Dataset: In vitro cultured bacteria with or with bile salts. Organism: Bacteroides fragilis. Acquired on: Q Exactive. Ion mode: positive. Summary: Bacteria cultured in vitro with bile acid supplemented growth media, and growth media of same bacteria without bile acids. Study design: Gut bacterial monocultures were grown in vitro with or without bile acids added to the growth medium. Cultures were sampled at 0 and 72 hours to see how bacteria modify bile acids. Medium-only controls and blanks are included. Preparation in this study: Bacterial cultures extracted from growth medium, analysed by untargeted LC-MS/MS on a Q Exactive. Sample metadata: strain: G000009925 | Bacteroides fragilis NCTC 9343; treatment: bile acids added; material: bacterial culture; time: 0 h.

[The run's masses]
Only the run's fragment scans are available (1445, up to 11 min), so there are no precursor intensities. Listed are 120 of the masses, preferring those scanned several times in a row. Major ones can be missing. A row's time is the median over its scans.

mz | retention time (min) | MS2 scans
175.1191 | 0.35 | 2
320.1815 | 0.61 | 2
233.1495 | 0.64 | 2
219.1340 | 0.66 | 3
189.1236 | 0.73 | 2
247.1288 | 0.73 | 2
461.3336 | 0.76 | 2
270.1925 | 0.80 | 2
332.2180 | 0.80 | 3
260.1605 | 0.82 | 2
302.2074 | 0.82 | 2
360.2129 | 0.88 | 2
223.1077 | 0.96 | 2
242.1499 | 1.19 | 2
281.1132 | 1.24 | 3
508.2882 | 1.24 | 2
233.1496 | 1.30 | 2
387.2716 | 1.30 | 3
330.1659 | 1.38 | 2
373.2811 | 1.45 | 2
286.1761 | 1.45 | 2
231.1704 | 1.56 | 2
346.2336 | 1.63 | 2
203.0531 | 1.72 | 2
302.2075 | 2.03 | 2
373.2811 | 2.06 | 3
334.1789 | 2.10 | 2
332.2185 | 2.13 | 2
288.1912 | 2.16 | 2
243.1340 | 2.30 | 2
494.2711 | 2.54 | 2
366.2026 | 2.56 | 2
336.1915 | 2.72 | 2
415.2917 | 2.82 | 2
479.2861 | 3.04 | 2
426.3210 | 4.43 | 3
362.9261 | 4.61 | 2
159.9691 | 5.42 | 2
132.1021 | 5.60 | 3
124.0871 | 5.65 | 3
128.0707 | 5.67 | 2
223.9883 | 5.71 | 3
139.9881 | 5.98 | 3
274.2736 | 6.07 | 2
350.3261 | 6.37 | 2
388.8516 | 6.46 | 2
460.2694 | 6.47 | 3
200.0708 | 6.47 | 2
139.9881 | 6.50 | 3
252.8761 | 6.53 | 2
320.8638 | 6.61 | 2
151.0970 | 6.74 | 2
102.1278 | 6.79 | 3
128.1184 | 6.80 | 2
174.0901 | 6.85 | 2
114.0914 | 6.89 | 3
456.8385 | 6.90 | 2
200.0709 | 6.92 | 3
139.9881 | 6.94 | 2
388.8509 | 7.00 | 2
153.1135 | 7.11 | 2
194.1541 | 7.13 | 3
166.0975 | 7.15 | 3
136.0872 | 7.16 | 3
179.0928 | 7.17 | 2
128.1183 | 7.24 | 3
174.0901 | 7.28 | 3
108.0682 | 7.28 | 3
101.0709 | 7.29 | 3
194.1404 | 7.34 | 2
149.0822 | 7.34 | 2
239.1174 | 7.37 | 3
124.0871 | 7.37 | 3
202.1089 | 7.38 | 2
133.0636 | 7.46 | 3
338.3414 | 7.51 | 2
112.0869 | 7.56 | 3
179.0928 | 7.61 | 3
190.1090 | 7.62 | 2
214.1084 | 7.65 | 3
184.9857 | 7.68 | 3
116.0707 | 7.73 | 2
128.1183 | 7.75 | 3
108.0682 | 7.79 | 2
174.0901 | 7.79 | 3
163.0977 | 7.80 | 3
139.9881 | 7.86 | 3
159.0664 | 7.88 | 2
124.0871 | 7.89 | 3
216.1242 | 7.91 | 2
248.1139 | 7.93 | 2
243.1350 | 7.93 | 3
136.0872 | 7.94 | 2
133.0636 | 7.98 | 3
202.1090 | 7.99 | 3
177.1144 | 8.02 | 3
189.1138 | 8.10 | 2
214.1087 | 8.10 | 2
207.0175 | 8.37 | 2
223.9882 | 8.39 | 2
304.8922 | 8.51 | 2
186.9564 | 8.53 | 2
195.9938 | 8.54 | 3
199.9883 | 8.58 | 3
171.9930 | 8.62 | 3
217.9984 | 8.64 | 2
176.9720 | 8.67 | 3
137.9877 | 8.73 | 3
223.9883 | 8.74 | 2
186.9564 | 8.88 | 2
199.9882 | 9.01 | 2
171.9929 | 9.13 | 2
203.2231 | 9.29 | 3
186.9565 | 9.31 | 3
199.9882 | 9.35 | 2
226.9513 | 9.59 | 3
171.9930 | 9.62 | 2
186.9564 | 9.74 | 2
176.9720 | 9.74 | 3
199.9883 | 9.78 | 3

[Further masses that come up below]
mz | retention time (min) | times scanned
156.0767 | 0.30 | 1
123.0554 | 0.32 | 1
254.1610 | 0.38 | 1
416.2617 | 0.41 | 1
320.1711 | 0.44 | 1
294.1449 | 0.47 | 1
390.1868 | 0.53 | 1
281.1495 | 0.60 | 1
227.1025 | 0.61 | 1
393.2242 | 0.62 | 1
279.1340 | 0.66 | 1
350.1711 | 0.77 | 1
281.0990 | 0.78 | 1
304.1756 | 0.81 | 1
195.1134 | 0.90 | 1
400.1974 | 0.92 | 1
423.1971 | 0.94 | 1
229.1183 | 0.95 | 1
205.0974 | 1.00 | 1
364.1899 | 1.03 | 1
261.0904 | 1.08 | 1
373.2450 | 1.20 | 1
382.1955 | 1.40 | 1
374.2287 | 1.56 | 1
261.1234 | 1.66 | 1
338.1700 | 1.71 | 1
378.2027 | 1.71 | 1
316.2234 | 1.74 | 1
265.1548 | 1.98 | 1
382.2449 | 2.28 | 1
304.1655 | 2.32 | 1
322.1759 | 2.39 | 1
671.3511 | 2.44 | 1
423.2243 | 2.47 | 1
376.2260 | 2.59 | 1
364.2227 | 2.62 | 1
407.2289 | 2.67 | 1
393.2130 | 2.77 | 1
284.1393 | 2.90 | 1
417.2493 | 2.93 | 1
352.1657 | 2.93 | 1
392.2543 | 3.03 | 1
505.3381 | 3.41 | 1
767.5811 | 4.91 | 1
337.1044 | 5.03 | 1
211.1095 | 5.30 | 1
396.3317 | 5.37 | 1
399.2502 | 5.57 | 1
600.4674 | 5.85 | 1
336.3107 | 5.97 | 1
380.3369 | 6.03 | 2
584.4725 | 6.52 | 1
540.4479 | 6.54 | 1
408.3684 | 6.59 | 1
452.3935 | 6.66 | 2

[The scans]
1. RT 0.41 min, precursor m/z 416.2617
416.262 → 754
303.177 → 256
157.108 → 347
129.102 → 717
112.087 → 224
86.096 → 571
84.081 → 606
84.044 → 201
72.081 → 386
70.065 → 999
[M+H]+ of C17H33N7O5; a weak lead is Ile-Gln-Arg, CCC(C)C(N)C(=O)NC(CCC(N)=O)C(=O)NC(CCCN=C(N)N)C(=O)O or something close to it. Likely class: Polypeptides.
Fragment ions: 70.065: C4H8N+; 72.081: C4H10N+; 84.044: C4H6NO+; 84.081: C5H10N+; 86.096: C5H12N+; 112.087: C5H10N3+; 129.102: C6H13N2O+; 157.108: C6H13N4O+; 303.177: C11H23N6O4+; 416.262: C17H34N7O5+ precursor

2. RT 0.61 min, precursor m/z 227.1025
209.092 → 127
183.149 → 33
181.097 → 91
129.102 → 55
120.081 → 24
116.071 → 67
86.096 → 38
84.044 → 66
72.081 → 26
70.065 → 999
[M+H]+ of C10H14N2O4; a weak lead is Cyclo(Pro-Glu), O=C(O)CCC1NC(=O)C2CCCN2C1=O or something close to it. Likely class: Carboxylic acids and derivatives.
Fragment ions: 70.065: C4H8N+; 84.044: C4H6NO+; 116.071: C5H10NO2+; 129.102: C6H13N2O+ (C4H2O3 lost); 181.097: C9H13N2O2+ (CH2O2 lost); 209.092: C10H13N2O3+ (H2O lost)

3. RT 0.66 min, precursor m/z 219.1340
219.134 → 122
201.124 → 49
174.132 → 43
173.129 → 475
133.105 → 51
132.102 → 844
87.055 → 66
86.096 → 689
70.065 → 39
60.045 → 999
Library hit: Serylleucine; C9H18N2O4; [M+H]+; CC(C)CC(NC(=O)C(N)CO)C(=O)O. Stereochemistry is not determined.
Fragment ions: 60.045: C2H6NO+; 70.065: C4H8N+; 86.096: C5H12N+; 87.055: C3H7N2O+; 132.102: C6H14NO2+ (C3H5NO2 lost); 173.129: C8H17N2O2+ (CH2O2 lost); 201.124: C9H17N2O3+ (H2O lost); 219.134: C9H19N2O4+ precursor

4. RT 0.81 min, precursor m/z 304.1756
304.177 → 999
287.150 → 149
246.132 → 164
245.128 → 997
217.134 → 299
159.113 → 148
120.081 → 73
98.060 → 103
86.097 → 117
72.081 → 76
[M+H]+ of C15H21N5O2; probably N=C(N)NCCCC1NC(=O)C(Cc2ccccc2)NC1=O or a near isomer. Likely class: Carboxylic acids and derivatives.
Fragment ions: 72.081: C4H10N+; 86.097: C5H12N+; 98.060: C5H8NO+; 120.081: C8H10N+; 159.113: C7H15N2O2+; 217.134: C13H17N2O+ (C2H5N3O lost); 245.128: C14H17N2O2+ (CH5N3 lost); 287.150: C15H19N4O2+ (NH3 lost); 304.177: C15H22N5O2+ precursor

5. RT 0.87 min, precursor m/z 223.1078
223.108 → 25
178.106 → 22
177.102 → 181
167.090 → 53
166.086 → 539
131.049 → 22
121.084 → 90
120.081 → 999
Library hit: Glycyl-L-phenylalanine; C11H14N2O3; [M+H]+; NCC(=O)NC(Cc1ccccc1)C(=O)O.
Fragment ions: 120.081: C8H10N+ phenylalanine immonium; 131.049: C9H7O+ (C2H8N2O2 lost); 166.086: C9H12NO2+ from *NC(Cc1ccccc1)C(=O)O; 177.102: C10H13N2O+ (CH2O2 lost); 223.108: C11H15N2O3+ precursor

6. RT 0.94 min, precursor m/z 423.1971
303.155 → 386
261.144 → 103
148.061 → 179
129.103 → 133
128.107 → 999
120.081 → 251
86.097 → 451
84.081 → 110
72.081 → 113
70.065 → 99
[M+H]+ of C17H30N2O10; a weak lead is N-Fructosyl isoleucylglutamate, CCC(C)C(NCC1(O)OCC(O)C(O)C1O)C(=O)NC(CCC(=O)O)C(=O)O or something close to it. Likely class: Carboxylic acids and derivatives.
Ranked candidates for C17H30N2O10 [M+H]+: N-Fructosyl isoleucylglutamate, CCC(C)C(NCC1(O)OCC(O)C(O)C1O)C(=O)NC(CCC(=O)O)C(=O)O 0.17; none of these 0.83
Fragment ions: 70.065: C4H8N+; 72.081: C4H10N+; 84.081: C5H10N+; 86.097: C5H12N+; 120.081: C8H10N+; 128.107: C7H14NO+; 129.103: C6H13N2O+; 148.061: C5H10NO4+; 261.144: C11H21N2O5+; 303.155: C13H23N2O6+

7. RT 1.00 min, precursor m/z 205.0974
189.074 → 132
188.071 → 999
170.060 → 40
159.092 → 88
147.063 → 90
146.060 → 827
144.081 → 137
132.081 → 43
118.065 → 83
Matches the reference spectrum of Tryptophan. Formula C11H12N2O2, ion [M+H]+, structure OC(=O)C(N)Cc1c[nH]c2ccccc12. Could also be O=C(O)CNCc1c[nH]c2ccccc12.
Fragment ions: 118.065: C8H8N+ (C3H5NO2 lost); 132.081: C9H10N+ (C2H3NO2 lost); 144.081: C10H10N+ (CH3NO2 lost); 146.060: C9H8NO+ (C2H5NO lost); 159.092: C10H11N2+ (CH2O2 lost); 170.060: C11H8NO+ (H2O + NH3 lost); 188.071: C11H10NO2+ (NH3 lost)

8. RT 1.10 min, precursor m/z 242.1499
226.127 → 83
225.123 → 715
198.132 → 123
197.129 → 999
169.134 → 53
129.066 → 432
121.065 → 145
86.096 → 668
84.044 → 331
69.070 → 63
[M+H]+ of C11H19N3O3; a weak lead is CC(C)CC1NC(=O)C(CCC(N)=O)NC1=O or something close to it.
Fragment ions: 69.070: C5H9+; 84.044: C4H6NO+; 86.096: C5H12N+; 121.065: C8H9O+; 129.066: C5H9N2O2+; 169.134: C9H17N2O+ (C2H3NO2 lost); 197.129: C10H17N2O2+ (CH3NO lost); 225.123: C11H17N2O3+ (NH3 lost)

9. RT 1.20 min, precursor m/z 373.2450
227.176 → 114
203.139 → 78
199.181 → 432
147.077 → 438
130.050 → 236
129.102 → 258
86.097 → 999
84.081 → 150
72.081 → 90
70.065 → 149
[M+H]+ of C17H32N4O5; a weak lead is Ile-Ile-Gln, CCC(C)C(N)C(=O)NC(C(=O)NC(CCC(N)=O)C(=O)O)C(C)CC or something close to it. Likely class: Polypeptides.
Ranked candidates for C17H32N4O5 [M+H]+: Ile-Ile-Gln, CCC(C)C(N)C(=O)NC(C(=O)NC(CCC(N)=O)C(=O)O)C(C)CC 0.12; Ile-Leu-Gln, CCC(C)C(N)C(=O)NC(CC(C)C)C(=O)NC(CCC(N)=O)C(=O)O 0.04; Leu-Leu-Gln, CC(C)CC(N)C(=O)NC(CC(C)C)C(=O)NC(CCC(N)=O)C(=O)O 0.03; none of these 0.81
Fragment ions: 70.065: C4H8N+; 72.081: C4H10N+; 84.081: C5H10N+; 86.097: C5H12N+; 129.102: C6H13N2O+; 130.050: C5H8NO3+; 147.077: C5H11N2O3+; 199.181: C11H23N2O+; 203.139: C9H19N2O3+; 227.176: C12H23N2O2+

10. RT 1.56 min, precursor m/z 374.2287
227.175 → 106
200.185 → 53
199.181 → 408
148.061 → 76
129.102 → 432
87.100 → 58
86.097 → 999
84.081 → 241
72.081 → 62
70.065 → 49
[M+H]+ of C17H31N3O6; a weak lead is Ile-Ile-Glu, CCC(C)C(N)C(=O)NC(C(=O)NC(CCC(=O)O)C(=O)O)C(C)CC or something close to it.
Ranked candidates for C17H31N3O6 [M+H]+: Ile-Ile-Glu, CCC(C)C(N)C(=O)NC(C(=O)NC(CCC(=O)O)C(=O)O)C(C)CC 0.16; Leu-Leu-Glu, CC(C)CC(N)C(=O)NC(CC(C)C)C(=O)NC(CCC(=O)O)C(=O)O 0.10; Ile-Leu-Glu, CCC(C)C(N)C(=O)NC(CC(C)C)C(=O)NC(CCC(=O)O)C(=O)O 0.07; Leu-Ile-Glu, CCC(C)C(NC(=O)C(N)CC(C)C)C(=O)NC(CCC(=O)O)C(=O)O 0.05; none of these 0.62
Fragment ions: 70.065: C4H8N+; 72.081: C4H10N+; 84.081: C5H10N+; 86.097: C5H12N+; 129.102: C6H13N2O+; 148.061: C5H10NO4+; 199.181: C11H23N2O+; 227.175: C12H23N2O2+

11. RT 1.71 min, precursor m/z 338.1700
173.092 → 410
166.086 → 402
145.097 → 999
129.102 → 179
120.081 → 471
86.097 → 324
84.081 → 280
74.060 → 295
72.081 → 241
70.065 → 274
[M+H]+ of C16H23N3O5; a weak lead is Thr-Ala-Phe, CC(NC(=O)C(N)C(C)O)C(=O)NC(Cc1ccccc1)C(=O)O or something close to it.
Ranked candidates for C16H23N3O5 [M+H]+: Thr-Ala-Phe, CC(NC(=O)C(N)C(C)O)C(=O)NC(Cc1ccccc1)C(=O)O 0.27; Ala-Thr-Phe, CC(N)C(=O)NC(C(=O)NC(Cc1ccccc1)C(=O)O)C(C)O 0.05; none of these 0.68
Fragment ions: 70.065: C4H8N+; 72.081: C4H10N+; 74.060: C3H8NO+; 84.081: C5H10N+; 86.097: C5H12N+; 120.081: C8H10N+; 129.102: C6H13N2O+; 145.097: C6H13N2O2+; 166.086: C9H12NO2+; 173.092: C7H13N2O3+

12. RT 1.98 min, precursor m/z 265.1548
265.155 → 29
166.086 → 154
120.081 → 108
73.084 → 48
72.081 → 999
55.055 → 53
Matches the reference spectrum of Valylphenylalanine. Formula C14H20N2O3, ion [M+H]+, structure CC(C)C(N)C(=O)NC(Cc1ccccc1)C(=O)O.
Fragment ions: 55.055: C4H7+; 72.081: C4H10N+ valine immonium; 120.081: C8H10N+ phenylalanine immonium; 166.086: C9H12NO2+ from *NC(Cc1ccccc1)C(=O)O; 265.155: C14H21N2O3+ precursor

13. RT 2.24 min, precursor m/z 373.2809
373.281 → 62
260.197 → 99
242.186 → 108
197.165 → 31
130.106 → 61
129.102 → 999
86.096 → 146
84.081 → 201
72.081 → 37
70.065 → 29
[M+H]+ of C18H36N4O4; a weak lead is Lys-Ile-Leu, CCC(C)C(NC(=O)C(N)CCCCN)C(=O)NC(CC(C)C)C(=O)O or something close to it.
Fragment ions: 84.081: C5H10N+; 86.096: C5H12N+; 129.102: C6H13N2O+; 242.186: C12H24N3O2+; 260.197: C12H26N3O3+; 373.281: C18H37N4O4+ precursor

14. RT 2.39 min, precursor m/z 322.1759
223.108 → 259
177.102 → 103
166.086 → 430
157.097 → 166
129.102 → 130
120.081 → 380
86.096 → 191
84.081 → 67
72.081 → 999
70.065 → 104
[M+H]+ of C16H23N3O4; a weak lead is Val-Gly-Phe, CC(C)C(N)C(=O)NCC(=O)NC(Cc1ccccc1)C(=O)O or something close to it.
Fragment ions: 70.065: C4H8N+; 72.081: C4H10N+; 84.081: C5H10N+; 86.096: C5H12N+; 120.081: C8H10N+; 129.102: C6H13N2O+; 157.097: C7H13N2O2+; 166.086: C9H12NO2+; 177.102: C10H13N2O+; 223.108: C11H15N2O3+ (C5H9NO lost)

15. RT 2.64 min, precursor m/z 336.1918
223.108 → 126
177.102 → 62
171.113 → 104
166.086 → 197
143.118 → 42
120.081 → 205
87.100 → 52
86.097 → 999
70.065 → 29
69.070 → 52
[M+H]+ of C17H25N3O4; a weak lead is Ile-Gly-Phe, CCC(C)C(N)C(=O)NCC(=O)NC(Cc1ccccc1)C(=O)O or something close to it.
Fragment ions: 69.070: C5H9+; 86.097: C5H12N+; 120.081: C8H10N+; 143.118: C7H15N2O+; 166.086: C9H12NO2+; 171.113: C8H15N2O2+; 177.102: C10H13N2O+; 223.108: C11H15N2O3+

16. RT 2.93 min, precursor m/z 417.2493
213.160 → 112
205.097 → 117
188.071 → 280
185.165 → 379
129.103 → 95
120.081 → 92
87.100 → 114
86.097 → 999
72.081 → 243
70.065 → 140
[M+H]+ of C22H32N4O4; a weak lead is CCC(C)C(N)C(=O)NC(C(=O)NC(Cc1c[nH]c2ccccc12)C(=O)O)C(C)C or something close to it.
Ranked candidates for C22H32N4O4 [M+H]+: CCC(C)C(N)C(=O)NC(C(=O)NC(Cc1c[nH]c2ccccc12)C(=O)O)C(C)C 0.15; CCC(C)C(NC(=O)C(N)C(C)C)C(=O)NC(Cc1c[nH]c2ccccc12)C(=O)O 0.08; CC(C)CC(N)C(=O)NC(C(=O)NC(Cc1c[nH]c2ccccc12)C(=O)O)C(C)C 0.08; none of these 0.69
Fragment ions: 70.065: C4H8N+; 72.081: C4H10N+; 86.097: C5H12N+; 120.081: C8H10N+; 129.103: C6H13N2O+; 185.165: C10H21N2O+; 188.071: C11H10NO2+; 205.097: C11H13N2O2+; 213.160: C11H21N2O2+

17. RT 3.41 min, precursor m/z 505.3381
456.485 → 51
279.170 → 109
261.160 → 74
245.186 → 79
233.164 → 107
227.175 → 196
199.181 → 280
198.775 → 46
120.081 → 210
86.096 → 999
[M+H]+ of C27H44N4O5; a weak lead is CC(C)CC(N)C(=O)NC(CC(C)C)C(=O)NC(CC(C)C)C(=O)NC(Cc1ccccc1)C(=O)O or something close to it.
Ranked candidates for C27H44N4O5 [M+H]+: CC(C)CC(N)C(=O)NC(CC(C)C)C(=O)NC(CC(C)C)C(=O)NC(Cc1ccccc1)C(=O)O 0.15; CCC(C)C(N)C(=O)NC(C(=O)NC(C(=O)NC(Cc1ccccc1)C(=O)O)C(C)CC)C(C)CC 0.06; none of these 0.79
Fragment ions: 86.096: C5H12N+; 120.081: C8H10N+; 199.181: C11H23N2O+; 227.175: C12H23N2O2+; 233.164: C14H21N2O+; 245.186: C12H25N2O3+; 261.160: C15H21N2O2+; 279.170: C15H23N2O3+

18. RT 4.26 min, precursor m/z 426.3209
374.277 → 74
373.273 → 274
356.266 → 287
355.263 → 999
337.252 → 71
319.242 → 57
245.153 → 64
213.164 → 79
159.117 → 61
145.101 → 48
[M+NH4]+, C24H40O5, CC(CCC(=O)O)C1CCC2C3C(O)CC4CC(O)CCC4(C)C3CC(O)C12C, cholic acid [level 2].
Fragment ions: 145.101: C11H13+; 159.117: C12H15+; 213.164: C16H21+; 337.252: C24H33O+; 355.263: C24H35O2+; 373.273: C24H37O3+ (2 H2O + NH3 lost)

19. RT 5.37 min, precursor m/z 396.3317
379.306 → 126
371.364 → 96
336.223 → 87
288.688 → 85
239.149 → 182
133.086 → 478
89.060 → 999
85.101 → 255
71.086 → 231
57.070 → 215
[M+NH4]+ of C20H42O6; a weak lead is 2-[2-[2-[2-(2-decoxyethoxy)ethoxy]ethoxy]ethoxy]ethanol, CCCCCCCCCCOCCOCCOCCOCCOCCO or something close to it. Likely class: Organooxygen compounds.
Fragment ions: 57.070: C4H9+; 71.086: C5H11+; 85.101: C6H13+; 89.060: C4H9O2+; 133.086: C6H13O3+; 239.149: C10H23O6+; 379.306: C20H43O6+ (NH3 lost)

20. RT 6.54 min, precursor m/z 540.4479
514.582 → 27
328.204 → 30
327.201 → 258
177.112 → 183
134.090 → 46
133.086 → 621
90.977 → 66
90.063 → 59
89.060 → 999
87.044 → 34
[M+NH4]+ of C28H58O8; a weak lead is CCCCCCCCCCCCCCOCCOCCOCCOCCOCCOCCOCCO or something close to it. Likely class: Organooxygen compounds.
Fragment ions: 327.201: C14H31O8+

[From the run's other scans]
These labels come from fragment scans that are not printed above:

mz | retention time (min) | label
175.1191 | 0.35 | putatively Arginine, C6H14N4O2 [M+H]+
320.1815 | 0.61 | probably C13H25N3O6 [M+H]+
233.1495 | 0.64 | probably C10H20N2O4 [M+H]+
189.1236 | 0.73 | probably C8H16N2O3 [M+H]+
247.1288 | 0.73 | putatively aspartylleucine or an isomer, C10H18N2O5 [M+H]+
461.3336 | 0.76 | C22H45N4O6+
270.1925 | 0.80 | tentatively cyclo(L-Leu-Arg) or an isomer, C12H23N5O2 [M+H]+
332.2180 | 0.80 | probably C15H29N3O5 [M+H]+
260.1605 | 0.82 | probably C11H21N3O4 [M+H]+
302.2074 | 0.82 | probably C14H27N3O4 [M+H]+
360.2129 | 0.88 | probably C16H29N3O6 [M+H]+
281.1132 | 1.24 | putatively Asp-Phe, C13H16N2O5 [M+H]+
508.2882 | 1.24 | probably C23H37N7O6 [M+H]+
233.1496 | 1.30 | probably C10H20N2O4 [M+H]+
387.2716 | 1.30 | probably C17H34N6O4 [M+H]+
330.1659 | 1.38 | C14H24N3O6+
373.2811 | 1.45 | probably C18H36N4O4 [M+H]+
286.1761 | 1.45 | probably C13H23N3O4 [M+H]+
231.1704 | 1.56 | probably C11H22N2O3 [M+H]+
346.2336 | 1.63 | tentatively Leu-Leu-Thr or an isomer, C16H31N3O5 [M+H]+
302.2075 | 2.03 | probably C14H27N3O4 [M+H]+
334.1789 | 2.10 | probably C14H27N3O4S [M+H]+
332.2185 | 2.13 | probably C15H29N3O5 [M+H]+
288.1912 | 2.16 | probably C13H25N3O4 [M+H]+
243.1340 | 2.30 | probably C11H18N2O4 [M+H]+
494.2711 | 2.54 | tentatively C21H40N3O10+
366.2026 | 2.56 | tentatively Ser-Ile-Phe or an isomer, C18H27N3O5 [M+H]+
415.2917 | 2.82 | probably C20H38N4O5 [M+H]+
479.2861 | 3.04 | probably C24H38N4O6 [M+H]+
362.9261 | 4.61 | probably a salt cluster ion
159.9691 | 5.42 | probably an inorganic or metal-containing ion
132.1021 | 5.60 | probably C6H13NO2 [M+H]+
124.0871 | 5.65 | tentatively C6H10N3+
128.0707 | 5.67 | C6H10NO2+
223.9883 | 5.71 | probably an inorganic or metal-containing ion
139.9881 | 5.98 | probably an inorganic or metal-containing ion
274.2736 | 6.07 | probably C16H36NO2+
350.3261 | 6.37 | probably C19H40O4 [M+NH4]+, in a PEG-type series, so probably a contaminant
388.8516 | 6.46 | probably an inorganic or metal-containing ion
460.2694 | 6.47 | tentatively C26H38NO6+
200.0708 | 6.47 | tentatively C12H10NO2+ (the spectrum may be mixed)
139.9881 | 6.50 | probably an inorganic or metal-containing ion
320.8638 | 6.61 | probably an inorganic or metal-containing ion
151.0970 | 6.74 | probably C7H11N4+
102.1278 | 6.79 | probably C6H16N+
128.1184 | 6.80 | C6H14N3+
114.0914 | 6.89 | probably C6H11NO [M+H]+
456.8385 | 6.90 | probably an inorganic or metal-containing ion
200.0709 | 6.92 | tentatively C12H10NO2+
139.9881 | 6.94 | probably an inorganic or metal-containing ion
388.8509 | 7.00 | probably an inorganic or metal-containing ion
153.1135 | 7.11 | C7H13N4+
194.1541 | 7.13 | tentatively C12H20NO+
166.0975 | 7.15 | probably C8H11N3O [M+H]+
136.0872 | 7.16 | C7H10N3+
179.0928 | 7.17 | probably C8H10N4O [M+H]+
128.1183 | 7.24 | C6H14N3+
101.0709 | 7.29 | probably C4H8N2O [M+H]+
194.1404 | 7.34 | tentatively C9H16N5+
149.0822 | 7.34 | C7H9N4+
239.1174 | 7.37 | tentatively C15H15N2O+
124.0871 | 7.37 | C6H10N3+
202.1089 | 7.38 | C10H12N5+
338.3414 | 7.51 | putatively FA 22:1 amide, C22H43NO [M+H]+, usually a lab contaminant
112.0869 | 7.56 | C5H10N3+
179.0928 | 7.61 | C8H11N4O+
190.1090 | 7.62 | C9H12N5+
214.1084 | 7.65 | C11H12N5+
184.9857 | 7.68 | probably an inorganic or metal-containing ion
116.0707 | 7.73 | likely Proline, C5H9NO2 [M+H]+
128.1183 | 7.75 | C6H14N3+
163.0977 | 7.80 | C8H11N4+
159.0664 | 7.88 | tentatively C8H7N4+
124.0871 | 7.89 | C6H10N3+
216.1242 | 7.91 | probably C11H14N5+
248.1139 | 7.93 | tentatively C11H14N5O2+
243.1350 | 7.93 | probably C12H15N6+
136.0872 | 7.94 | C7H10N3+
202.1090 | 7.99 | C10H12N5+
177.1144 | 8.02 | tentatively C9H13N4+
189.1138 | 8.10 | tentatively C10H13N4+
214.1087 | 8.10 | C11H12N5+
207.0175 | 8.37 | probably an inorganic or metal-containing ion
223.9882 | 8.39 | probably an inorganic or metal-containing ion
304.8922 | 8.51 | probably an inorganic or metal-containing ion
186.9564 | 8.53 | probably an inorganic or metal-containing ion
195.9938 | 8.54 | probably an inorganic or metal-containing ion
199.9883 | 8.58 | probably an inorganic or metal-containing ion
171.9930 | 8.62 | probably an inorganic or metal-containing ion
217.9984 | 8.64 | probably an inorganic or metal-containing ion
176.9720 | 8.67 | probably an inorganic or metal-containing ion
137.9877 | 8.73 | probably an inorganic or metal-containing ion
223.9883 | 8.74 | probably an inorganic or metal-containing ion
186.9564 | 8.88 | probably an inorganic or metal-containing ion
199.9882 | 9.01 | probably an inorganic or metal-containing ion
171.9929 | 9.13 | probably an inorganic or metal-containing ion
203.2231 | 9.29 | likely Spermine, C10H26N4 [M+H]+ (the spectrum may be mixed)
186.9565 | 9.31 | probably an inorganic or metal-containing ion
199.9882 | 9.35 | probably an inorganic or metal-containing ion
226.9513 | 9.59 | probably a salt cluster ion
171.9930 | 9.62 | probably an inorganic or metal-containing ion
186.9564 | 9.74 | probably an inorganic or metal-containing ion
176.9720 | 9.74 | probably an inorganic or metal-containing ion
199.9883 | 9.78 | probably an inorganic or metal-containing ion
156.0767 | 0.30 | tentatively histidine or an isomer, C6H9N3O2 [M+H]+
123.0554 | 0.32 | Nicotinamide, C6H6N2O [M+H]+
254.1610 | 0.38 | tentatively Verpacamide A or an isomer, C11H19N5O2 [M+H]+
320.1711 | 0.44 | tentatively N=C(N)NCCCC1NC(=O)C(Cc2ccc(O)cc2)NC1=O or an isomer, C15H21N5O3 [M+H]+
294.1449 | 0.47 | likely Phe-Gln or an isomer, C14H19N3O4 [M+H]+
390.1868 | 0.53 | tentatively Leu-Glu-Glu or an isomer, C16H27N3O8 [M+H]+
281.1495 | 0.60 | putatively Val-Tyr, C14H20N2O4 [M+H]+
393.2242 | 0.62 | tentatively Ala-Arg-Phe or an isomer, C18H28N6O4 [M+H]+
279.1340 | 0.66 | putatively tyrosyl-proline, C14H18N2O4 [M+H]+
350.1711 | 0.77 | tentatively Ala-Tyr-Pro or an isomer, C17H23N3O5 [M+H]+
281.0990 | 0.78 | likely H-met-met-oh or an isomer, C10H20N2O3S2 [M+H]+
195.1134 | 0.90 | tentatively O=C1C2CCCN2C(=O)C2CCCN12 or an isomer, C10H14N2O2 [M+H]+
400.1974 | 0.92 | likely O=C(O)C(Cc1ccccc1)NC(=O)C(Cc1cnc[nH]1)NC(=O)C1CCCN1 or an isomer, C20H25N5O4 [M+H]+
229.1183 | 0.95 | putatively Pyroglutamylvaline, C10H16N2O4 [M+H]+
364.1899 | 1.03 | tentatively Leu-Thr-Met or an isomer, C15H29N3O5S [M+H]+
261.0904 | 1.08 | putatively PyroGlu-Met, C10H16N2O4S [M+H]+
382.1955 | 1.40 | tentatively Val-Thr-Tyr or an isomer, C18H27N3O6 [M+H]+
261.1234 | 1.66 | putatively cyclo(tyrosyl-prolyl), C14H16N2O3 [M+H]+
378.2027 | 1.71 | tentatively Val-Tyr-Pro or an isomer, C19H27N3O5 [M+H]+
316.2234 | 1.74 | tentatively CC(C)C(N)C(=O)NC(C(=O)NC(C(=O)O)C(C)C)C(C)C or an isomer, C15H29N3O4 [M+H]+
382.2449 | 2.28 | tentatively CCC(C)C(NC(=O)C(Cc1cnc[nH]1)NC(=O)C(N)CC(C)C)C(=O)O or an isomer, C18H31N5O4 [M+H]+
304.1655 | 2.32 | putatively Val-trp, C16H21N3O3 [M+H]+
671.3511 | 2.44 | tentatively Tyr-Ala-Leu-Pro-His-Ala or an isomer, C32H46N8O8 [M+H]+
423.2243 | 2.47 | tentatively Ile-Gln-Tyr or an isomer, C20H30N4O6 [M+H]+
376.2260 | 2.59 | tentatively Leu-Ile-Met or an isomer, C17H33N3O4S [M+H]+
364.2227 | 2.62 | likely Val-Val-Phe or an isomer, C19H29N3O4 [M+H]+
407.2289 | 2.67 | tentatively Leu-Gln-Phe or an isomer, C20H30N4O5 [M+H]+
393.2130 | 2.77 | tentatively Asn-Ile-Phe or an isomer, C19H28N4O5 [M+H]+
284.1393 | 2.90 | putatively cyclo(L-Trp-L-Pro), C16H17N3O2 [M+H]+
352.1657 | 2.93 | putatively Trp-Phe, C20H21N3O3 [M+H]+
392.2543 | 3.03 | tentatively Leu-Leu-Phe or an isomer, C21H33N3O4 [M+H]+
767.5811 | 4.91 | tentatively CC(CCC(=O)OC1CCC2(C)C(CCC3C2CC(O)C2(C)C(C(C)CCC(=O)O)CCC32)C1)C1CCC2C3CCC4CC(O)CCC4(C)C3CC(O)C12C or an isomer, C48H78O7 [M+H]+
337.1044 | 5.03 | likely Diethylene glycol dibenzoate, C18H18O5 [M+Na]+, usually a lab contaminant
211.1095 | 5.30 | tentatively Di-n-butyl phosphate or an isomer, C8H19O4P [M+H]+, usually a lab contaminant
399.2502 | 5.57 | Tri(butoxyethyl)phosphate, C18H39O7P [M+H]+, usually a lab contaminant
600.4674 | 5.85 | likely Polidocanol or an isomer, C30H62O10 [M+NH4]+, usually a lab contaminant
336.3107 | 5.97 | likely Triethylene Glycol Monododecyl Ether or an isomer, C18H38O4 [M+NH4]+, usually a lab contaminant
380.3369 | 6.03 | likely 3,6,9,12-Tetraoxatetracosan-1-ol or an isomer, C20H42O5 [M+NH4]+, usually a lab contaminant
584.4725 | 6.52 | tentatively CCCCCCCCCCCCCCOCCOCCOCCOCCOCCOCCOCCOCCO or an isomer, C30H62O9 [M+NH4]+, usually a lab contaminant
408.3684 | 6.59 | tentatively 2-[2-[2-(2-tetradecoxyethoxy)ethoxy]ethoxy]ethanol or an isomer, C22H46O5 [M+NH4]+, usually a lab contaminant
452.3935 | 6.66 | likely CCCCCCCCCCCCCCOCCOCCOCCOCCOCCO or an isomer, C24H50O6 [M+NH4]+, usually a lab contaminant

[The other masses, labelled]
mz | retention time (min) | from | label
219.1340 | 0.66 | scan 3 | putatively Serylleucine or an isomer, C9H18N2O4 [M+H]+
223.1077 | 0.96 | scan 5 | putatively Glycyl-L-phenylalanine, C11H14N2O3 [M+H]+
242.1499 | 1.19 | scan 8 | tentatively CC(C)CC1NC(=O)C(CCC(N)=O)NC1=O or an isomer, C11H19N3O3 [M+H]+
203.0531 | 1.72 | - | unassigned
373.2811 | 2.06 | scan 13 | tentatively Lys-Ile-Leu or an isomer, C18H36N4O4 [M+H]+
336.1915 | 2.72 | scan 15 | tentatively Ile-Gly-Phe or an isomer, C17H25N3O4 [M+H]+
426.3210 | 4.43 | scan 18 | putatively cholic acid, C24H40O5 [M+NH4]+
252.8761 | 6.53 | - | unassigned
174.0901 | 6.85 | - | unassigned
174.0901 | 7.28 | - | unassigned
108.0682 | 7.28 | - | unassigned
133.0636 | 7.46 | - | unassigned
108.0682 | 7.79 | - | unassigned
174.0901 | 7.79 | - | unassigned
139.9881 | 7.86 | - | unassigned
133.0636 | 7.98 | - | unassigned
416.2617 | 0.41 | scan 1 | tentatively Ile-Gln-Arg or an isomer, C17H33N7O5 [M+H]+
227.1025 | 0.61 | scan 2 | tentatively Cyclo(Pro-Glu) or an isomer, C10H14N2O4 [M+H]+
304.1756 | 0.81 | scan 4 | likely N=C(N)NCCCC1NC(=O)C(Cc2ccccc2)NC1=O or an isomer, C15H21N5O2 [M+H]+
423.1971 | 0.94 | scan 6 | tentatively N-Fructosyl isoleucylglutamate or an isomer, C17H30N2O10 [M+H]+
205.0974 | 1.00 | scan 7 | putatively Tryptophan or an isomer, C11H12N2O2 [M+H]+
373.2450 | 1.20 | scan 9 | tentatively Ile-Ile-Gln or an isomer, C17H32N4O5 [M+H]+
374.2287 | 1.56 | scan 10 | tentatively Ile-Ile-Glu or an isomer, C17H31N3O6 [M+H]+
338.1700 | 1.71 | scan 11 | tentatively Thr-Ala-Phe or an isomer, C16H23N3O5 [M+H]+
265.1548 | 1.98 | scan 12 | putatively Valylphenylalanine, C14H20N2O3 [M+H]+
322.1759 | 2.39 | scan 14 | tentatively Val-Gly-Phe or an isomer, C16H23N3O4 [M+H]+
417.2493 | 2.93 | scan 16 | tentatively CCC(C)C(N)C(=O)NC(C(=O)NC(Cc1c[nH]c2ccccc12)C(=O)O)C(C)C or an isomer, C22H32N4O4 [M+H]+
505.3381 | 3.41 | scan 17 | tentatively CC(C)CC(N)C(=O)NC(CC(C)C)C(=O)NC(CC(C)C)C(=O)NC(Cc1ccccc1)C(=O)O or an isomer, C27H44N4O5 [M+H]+
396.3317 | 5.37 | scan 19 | tentatively 2-[2-[2-[2-(2-decoxyethoxy)ethoxy]ethoxy]ethoxy]ethanol or an isomer, C20H42O6 [M+NH4]+, usually a lab contaminant
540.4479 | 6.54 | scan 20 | tentatively CCCCCCCCCCCCCCOCCOCCOCCOCCOCCOCCOCCO or an isomer, C28H58O8 [M+NH4]+, usually a lab contaminant

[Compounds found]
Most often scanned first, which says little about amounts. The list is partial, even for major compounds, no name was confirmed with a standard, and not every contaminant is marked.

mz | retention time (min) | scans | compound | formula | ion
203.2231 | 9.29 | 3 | likely Spermine (the spectrum may be mixed) | C10H26N4 | [M+H]+
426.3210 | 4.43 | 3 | putatively cholic acid | C24H40O5 | [M+NH4]+
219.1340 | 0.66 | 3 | putatively Serylleucine or an isomer | C9H18N2O4 | [M+H]+
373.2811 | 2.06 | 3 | tentatively Lys-Ile-Leu or an isomer | C18H36N4O4 | [M+H]+
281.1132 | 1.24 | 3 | putatively Asp-Phe | C13H16N2O5 | [M+H]+
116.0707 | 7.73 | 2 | likely Proline | C5H9NO2 | [M+H]+
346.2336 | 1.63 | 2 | tentatively Leu-Leu-Thr or an isomer | C16H31N3O5 | [M+H]+
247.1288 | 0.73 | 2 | putatively aspartylleucine or an isomer | C10H18N2O5 | [M+H]+
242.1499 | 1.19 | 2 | tentatively CC(C)CC1NC(=O)C(CCC(N)=O)NC1=O or an isomer | C11H19N3O3 | [M+H]+
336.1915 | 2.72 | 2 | tentatively Ile-Gly-Phe or an isomer | C17H25N3O4 | [M+H]+
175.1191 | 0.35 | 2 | putatively Arginine | C6H14N4O2 | [M+H]+
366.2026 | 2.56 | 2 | tentatively Ser-Ile-Phe or an isomer | C18H27N3O5 | [M+H]+
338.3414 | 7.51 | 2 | putatively FA 22:1 amide, usually a lab contaminant | C22H43NO | [M+H]+
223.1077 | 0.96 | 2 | putatively Glycyl-L-phenylalanine | C11H14N2O3 | [M+H]+
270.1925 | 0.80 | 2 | tentatively cyclo(L-Leu-Arg) or an isomer | C12H23N5O2 | [M+H]+
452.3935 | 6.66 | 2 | likely CCCCCCCCCCCCCCOCCOCCOCCOCCOCCO or an isomer, usually a lab contaminant | C24H50O6 | [M+NH4]+
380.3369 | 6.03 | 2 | likely 3,6,9,12-Tetraoxatetracosan-1-ol or an isomer, usually a lab contaminant | C20H42O5 | [M+NH4]+
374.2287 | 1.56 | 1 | tentatively Ile-Ile-Glu or an isomer | C17H31N3O6 | [M+H]+
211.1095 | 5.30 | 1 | tentatively Di-n-butyl phosphate or an isomer, usually a lab contaminant | C8H19O4P | [M+H]+
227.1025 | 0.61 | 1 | tentatively Cyclo(Pro-Glu) or an isomer | C10H14N2O4 | [M+H]+
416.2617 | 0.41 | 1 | tentatively Ile-Gln-Arg or an isomer | C17H33N7O5 | [M+H]+
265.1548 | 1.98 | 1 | putatively Valylphenylalanine | C14H20N2O3 | [M+H]+
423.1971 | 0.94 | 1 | tentatively N-Fructosyl isoleucylglutamate or an isomer | C17H30N2O10 | [M+H]+
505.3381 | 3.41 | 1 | tentatively CC(C)CC(N)C(=O)NC(CC(C)C)C(=O)NC(CC(C)C)C(=O)NC(Cc1ccccc1)C(=O)O or an isomer | C27H44N4O5 | [M+H]+
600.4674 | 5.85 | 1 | likely Polidocanol or an isomer, usually a lab contaminant | C30H62O10 | [M+NH4]+
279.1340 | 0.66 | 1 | putatively tyrosyl-proline | C14H18N2O4 | [M+H]+
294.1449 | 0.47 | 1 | likely Phe-Gln or an isomer | C14H19N3O4 | [M+H]+
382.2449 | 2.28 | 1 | tentatively CCC(C)C(NC(=O)C(Cc1cnc[nH]1)NC(=O)C(N)CC(C)C)C(=O)O or an isomer | C18H31N5O4 | [M+H]+
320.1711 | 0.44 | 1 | tentatively N=C(N)NCCCC1NC(=O)C(Cc2ccc(O)cc2)NC1=O or an isomer | C15H21N5O3 | [M+H]+
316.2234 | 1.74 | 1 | tentatively CC(C)C(N)C(=O)NC(C(=O)NC(C(=O)O)C(C)C)C(C)C or an isomer | C15H29N3O4 | [M+H]+
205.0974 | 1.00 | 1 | putatively Tryptophan or an isomer | C11H12N2O2 | [M+H]+
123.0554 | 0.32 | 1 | Nicotinamide | C6H6N2O | [M+H]+
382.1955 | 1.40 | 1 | tentatively Val-Thr-Tyr or an isomer | C18H27N3O6 | [M+H]+
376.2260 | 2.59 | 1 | tentatively Leu-Ile-Met or an isomer | C17H33N3O4S | [M+H]+
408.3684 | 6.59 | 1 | tentatively 2-[2-[2-(2-tetradecoxyethoxy)ethoxy]ethoxy]ethanol or an isomer, usually a lab contaminant | C22H46O5 | [M+NH4]+
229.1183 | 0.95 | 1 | putatively Pyroglutamylvaline | C10H16N2O4 | [M+H]+
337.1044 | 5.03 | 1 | likely Diethylene glycol dibenzoate, usually a lab contaminant | C18H18O5 | [M+Na]+
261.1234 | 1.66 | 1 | putatively cyclo(tyrosyl-prolyl) | C14H16N2O3 | [M+H]+
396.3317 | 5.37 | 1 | tentatively 2-[2-[2-[2-(2-decoxyethoxy)ethoxy]ethoxy]ethoxy]ethanol or an isomer, usually a lab contaminant | C20H42O6 | [M+NH4]+
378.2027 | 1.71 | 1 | tentatively Val-Tyr-Pro or an isomer | C19H27N3O5 | [M+H]+
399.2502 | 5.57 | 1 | Tri(butoxyethyl)phosphate, usually a lab contaminant | C18H39O7P | [M+H]+
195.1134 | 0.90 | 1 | tentatively O=C1C2CCCN2C(=O)C2CCCN12 or an isomer | C10H14N2O2 | [M+H]+
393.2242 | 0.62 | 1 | tentatively Ala-Arg-Phe or an isomer | C18H28N6O4 | [M+H]+
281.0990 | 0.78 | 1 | likely H-met-met-oh or an isomer | C10H20N2O3S2 | [M+H]+
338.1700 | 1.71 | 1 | tentatively Thr-Ala-Phe or an isomer | C16H23N3O5 | [M+H]+
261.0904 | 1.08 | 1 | putatively PyroGlu-Met | C10H16N2O4S | [M+H]+
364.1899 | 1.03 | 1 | tentatively Leu-Thr-Met or an isomer | C15H29N3O5S | [M+H]+
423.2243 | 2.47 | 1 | tentatively Ile-Gln-Tyr or an isomer | C20H30N4O6 | [M+H]+
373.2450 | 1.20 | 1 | tentatively Ile-Ile-Gln or an isomer | C17H32N4O5 | [M+H]+
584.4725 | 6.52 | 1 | tentatively CCCCCCCCCCCCCCOCCOCCOCCOCCOCCOCCOCCOCCO or an isomer, usually a lab contaminant | C30H62O9 | [M+NH4]+
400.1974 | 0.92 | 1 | likely O=C(O)C(Cc1ccccc1)NC(=O)C(Cc1cnc[nH]1)NC(=O)C1CCCN1 or an isomer | C20H25N5O4 | [M+H]+
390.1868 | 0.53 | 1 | tentatively Leu-Glu-Glu or an isomer | C16H27N3O8 | [M+H]+
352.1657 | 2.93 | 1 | putatively Trp-Phe | C20H21N3O3 | [M+H]+
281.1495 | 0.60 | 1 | putatively Val-Tyr | C14H20N2O4 | [M+H]+
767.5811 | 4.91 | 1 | tentatively CC(CCC(=O)OC1CCC2(C)C(CCC3C2CC(O)C2(C)C(C(C)CCC(=O)O)CCC32)C1)C1CCC2C3CCC4CC(O)CCC4(C)C3CC(O)C12C or an isomer | C48H78O7 | [M+H]+
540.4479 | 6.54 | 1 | tentatively CCCCCCCCCCCCCCOCCOCCOCCOCCOCCOCCOCCO or an isomer, usually a lab contaminant | C28H58O8 | [M+NH4]+
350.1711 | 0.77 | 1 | tentatively Ala-Tyr-Pro or an isomer | C17H23N3O5 | [M+H]+
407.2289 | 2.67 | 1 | tentatively Leu-Gln-Phe or an isomer | C20H30N4O5 | [M+H]+
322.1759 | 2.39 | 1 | tentatively Val-Gly-Phe or an isomer | C16H23N3O4 | [M+H]+
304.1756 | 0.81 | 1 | likely N=C(N)NCCCC1NC(=O)C(Cc2ccccc2)NC1=O or an isomer | C15H21N5O2 | [M+H]+
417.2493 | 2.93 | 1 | tentatively CCC(C)C(N)C(=O)NC(C(=O)NC(Cc1c[nH]c2ccccc12)C(=O)O)C(C)C or an isomer | C22H32N4O4 | [M+H]+
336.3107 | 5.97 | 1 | likely Triethylene Glycol Monododecyl Ether or an isomer, usually a lab contaminant | C18H38O4 | [M+NH4]+
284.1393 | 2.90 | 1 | putatively cyclo(L-Trp-L-Pro) | C16H17N3O2 | [M+H]+
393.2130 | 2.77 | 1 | tentatively Asn-Ile-Phe or an isomer | C19H28N4O5 | [M+H]+
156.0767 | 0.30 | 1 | tentatively histidine or an isomer | C6H9N3O2 | [M+H]+
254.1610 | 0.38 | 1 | tentatively Verpacamide A or an isomer | C11H19N5O2 | [M+H]+
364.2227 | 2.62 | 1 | likely Val-Val-Phe or an isomer | C19H29N3O4 | [M+H]+
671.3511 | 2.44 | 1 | tentatively Tyr-Ala-Leu-Pro-His-Ala or an isomer | C32H46N8O8 | [M+H]+
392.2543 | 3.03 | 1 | tentatively Leu-Leu-Phe or an isomer | C21H33N3O4 | [M+H]+
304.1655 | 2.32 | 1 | putatively Val-trp | C16H21N3O3 | [M+H]+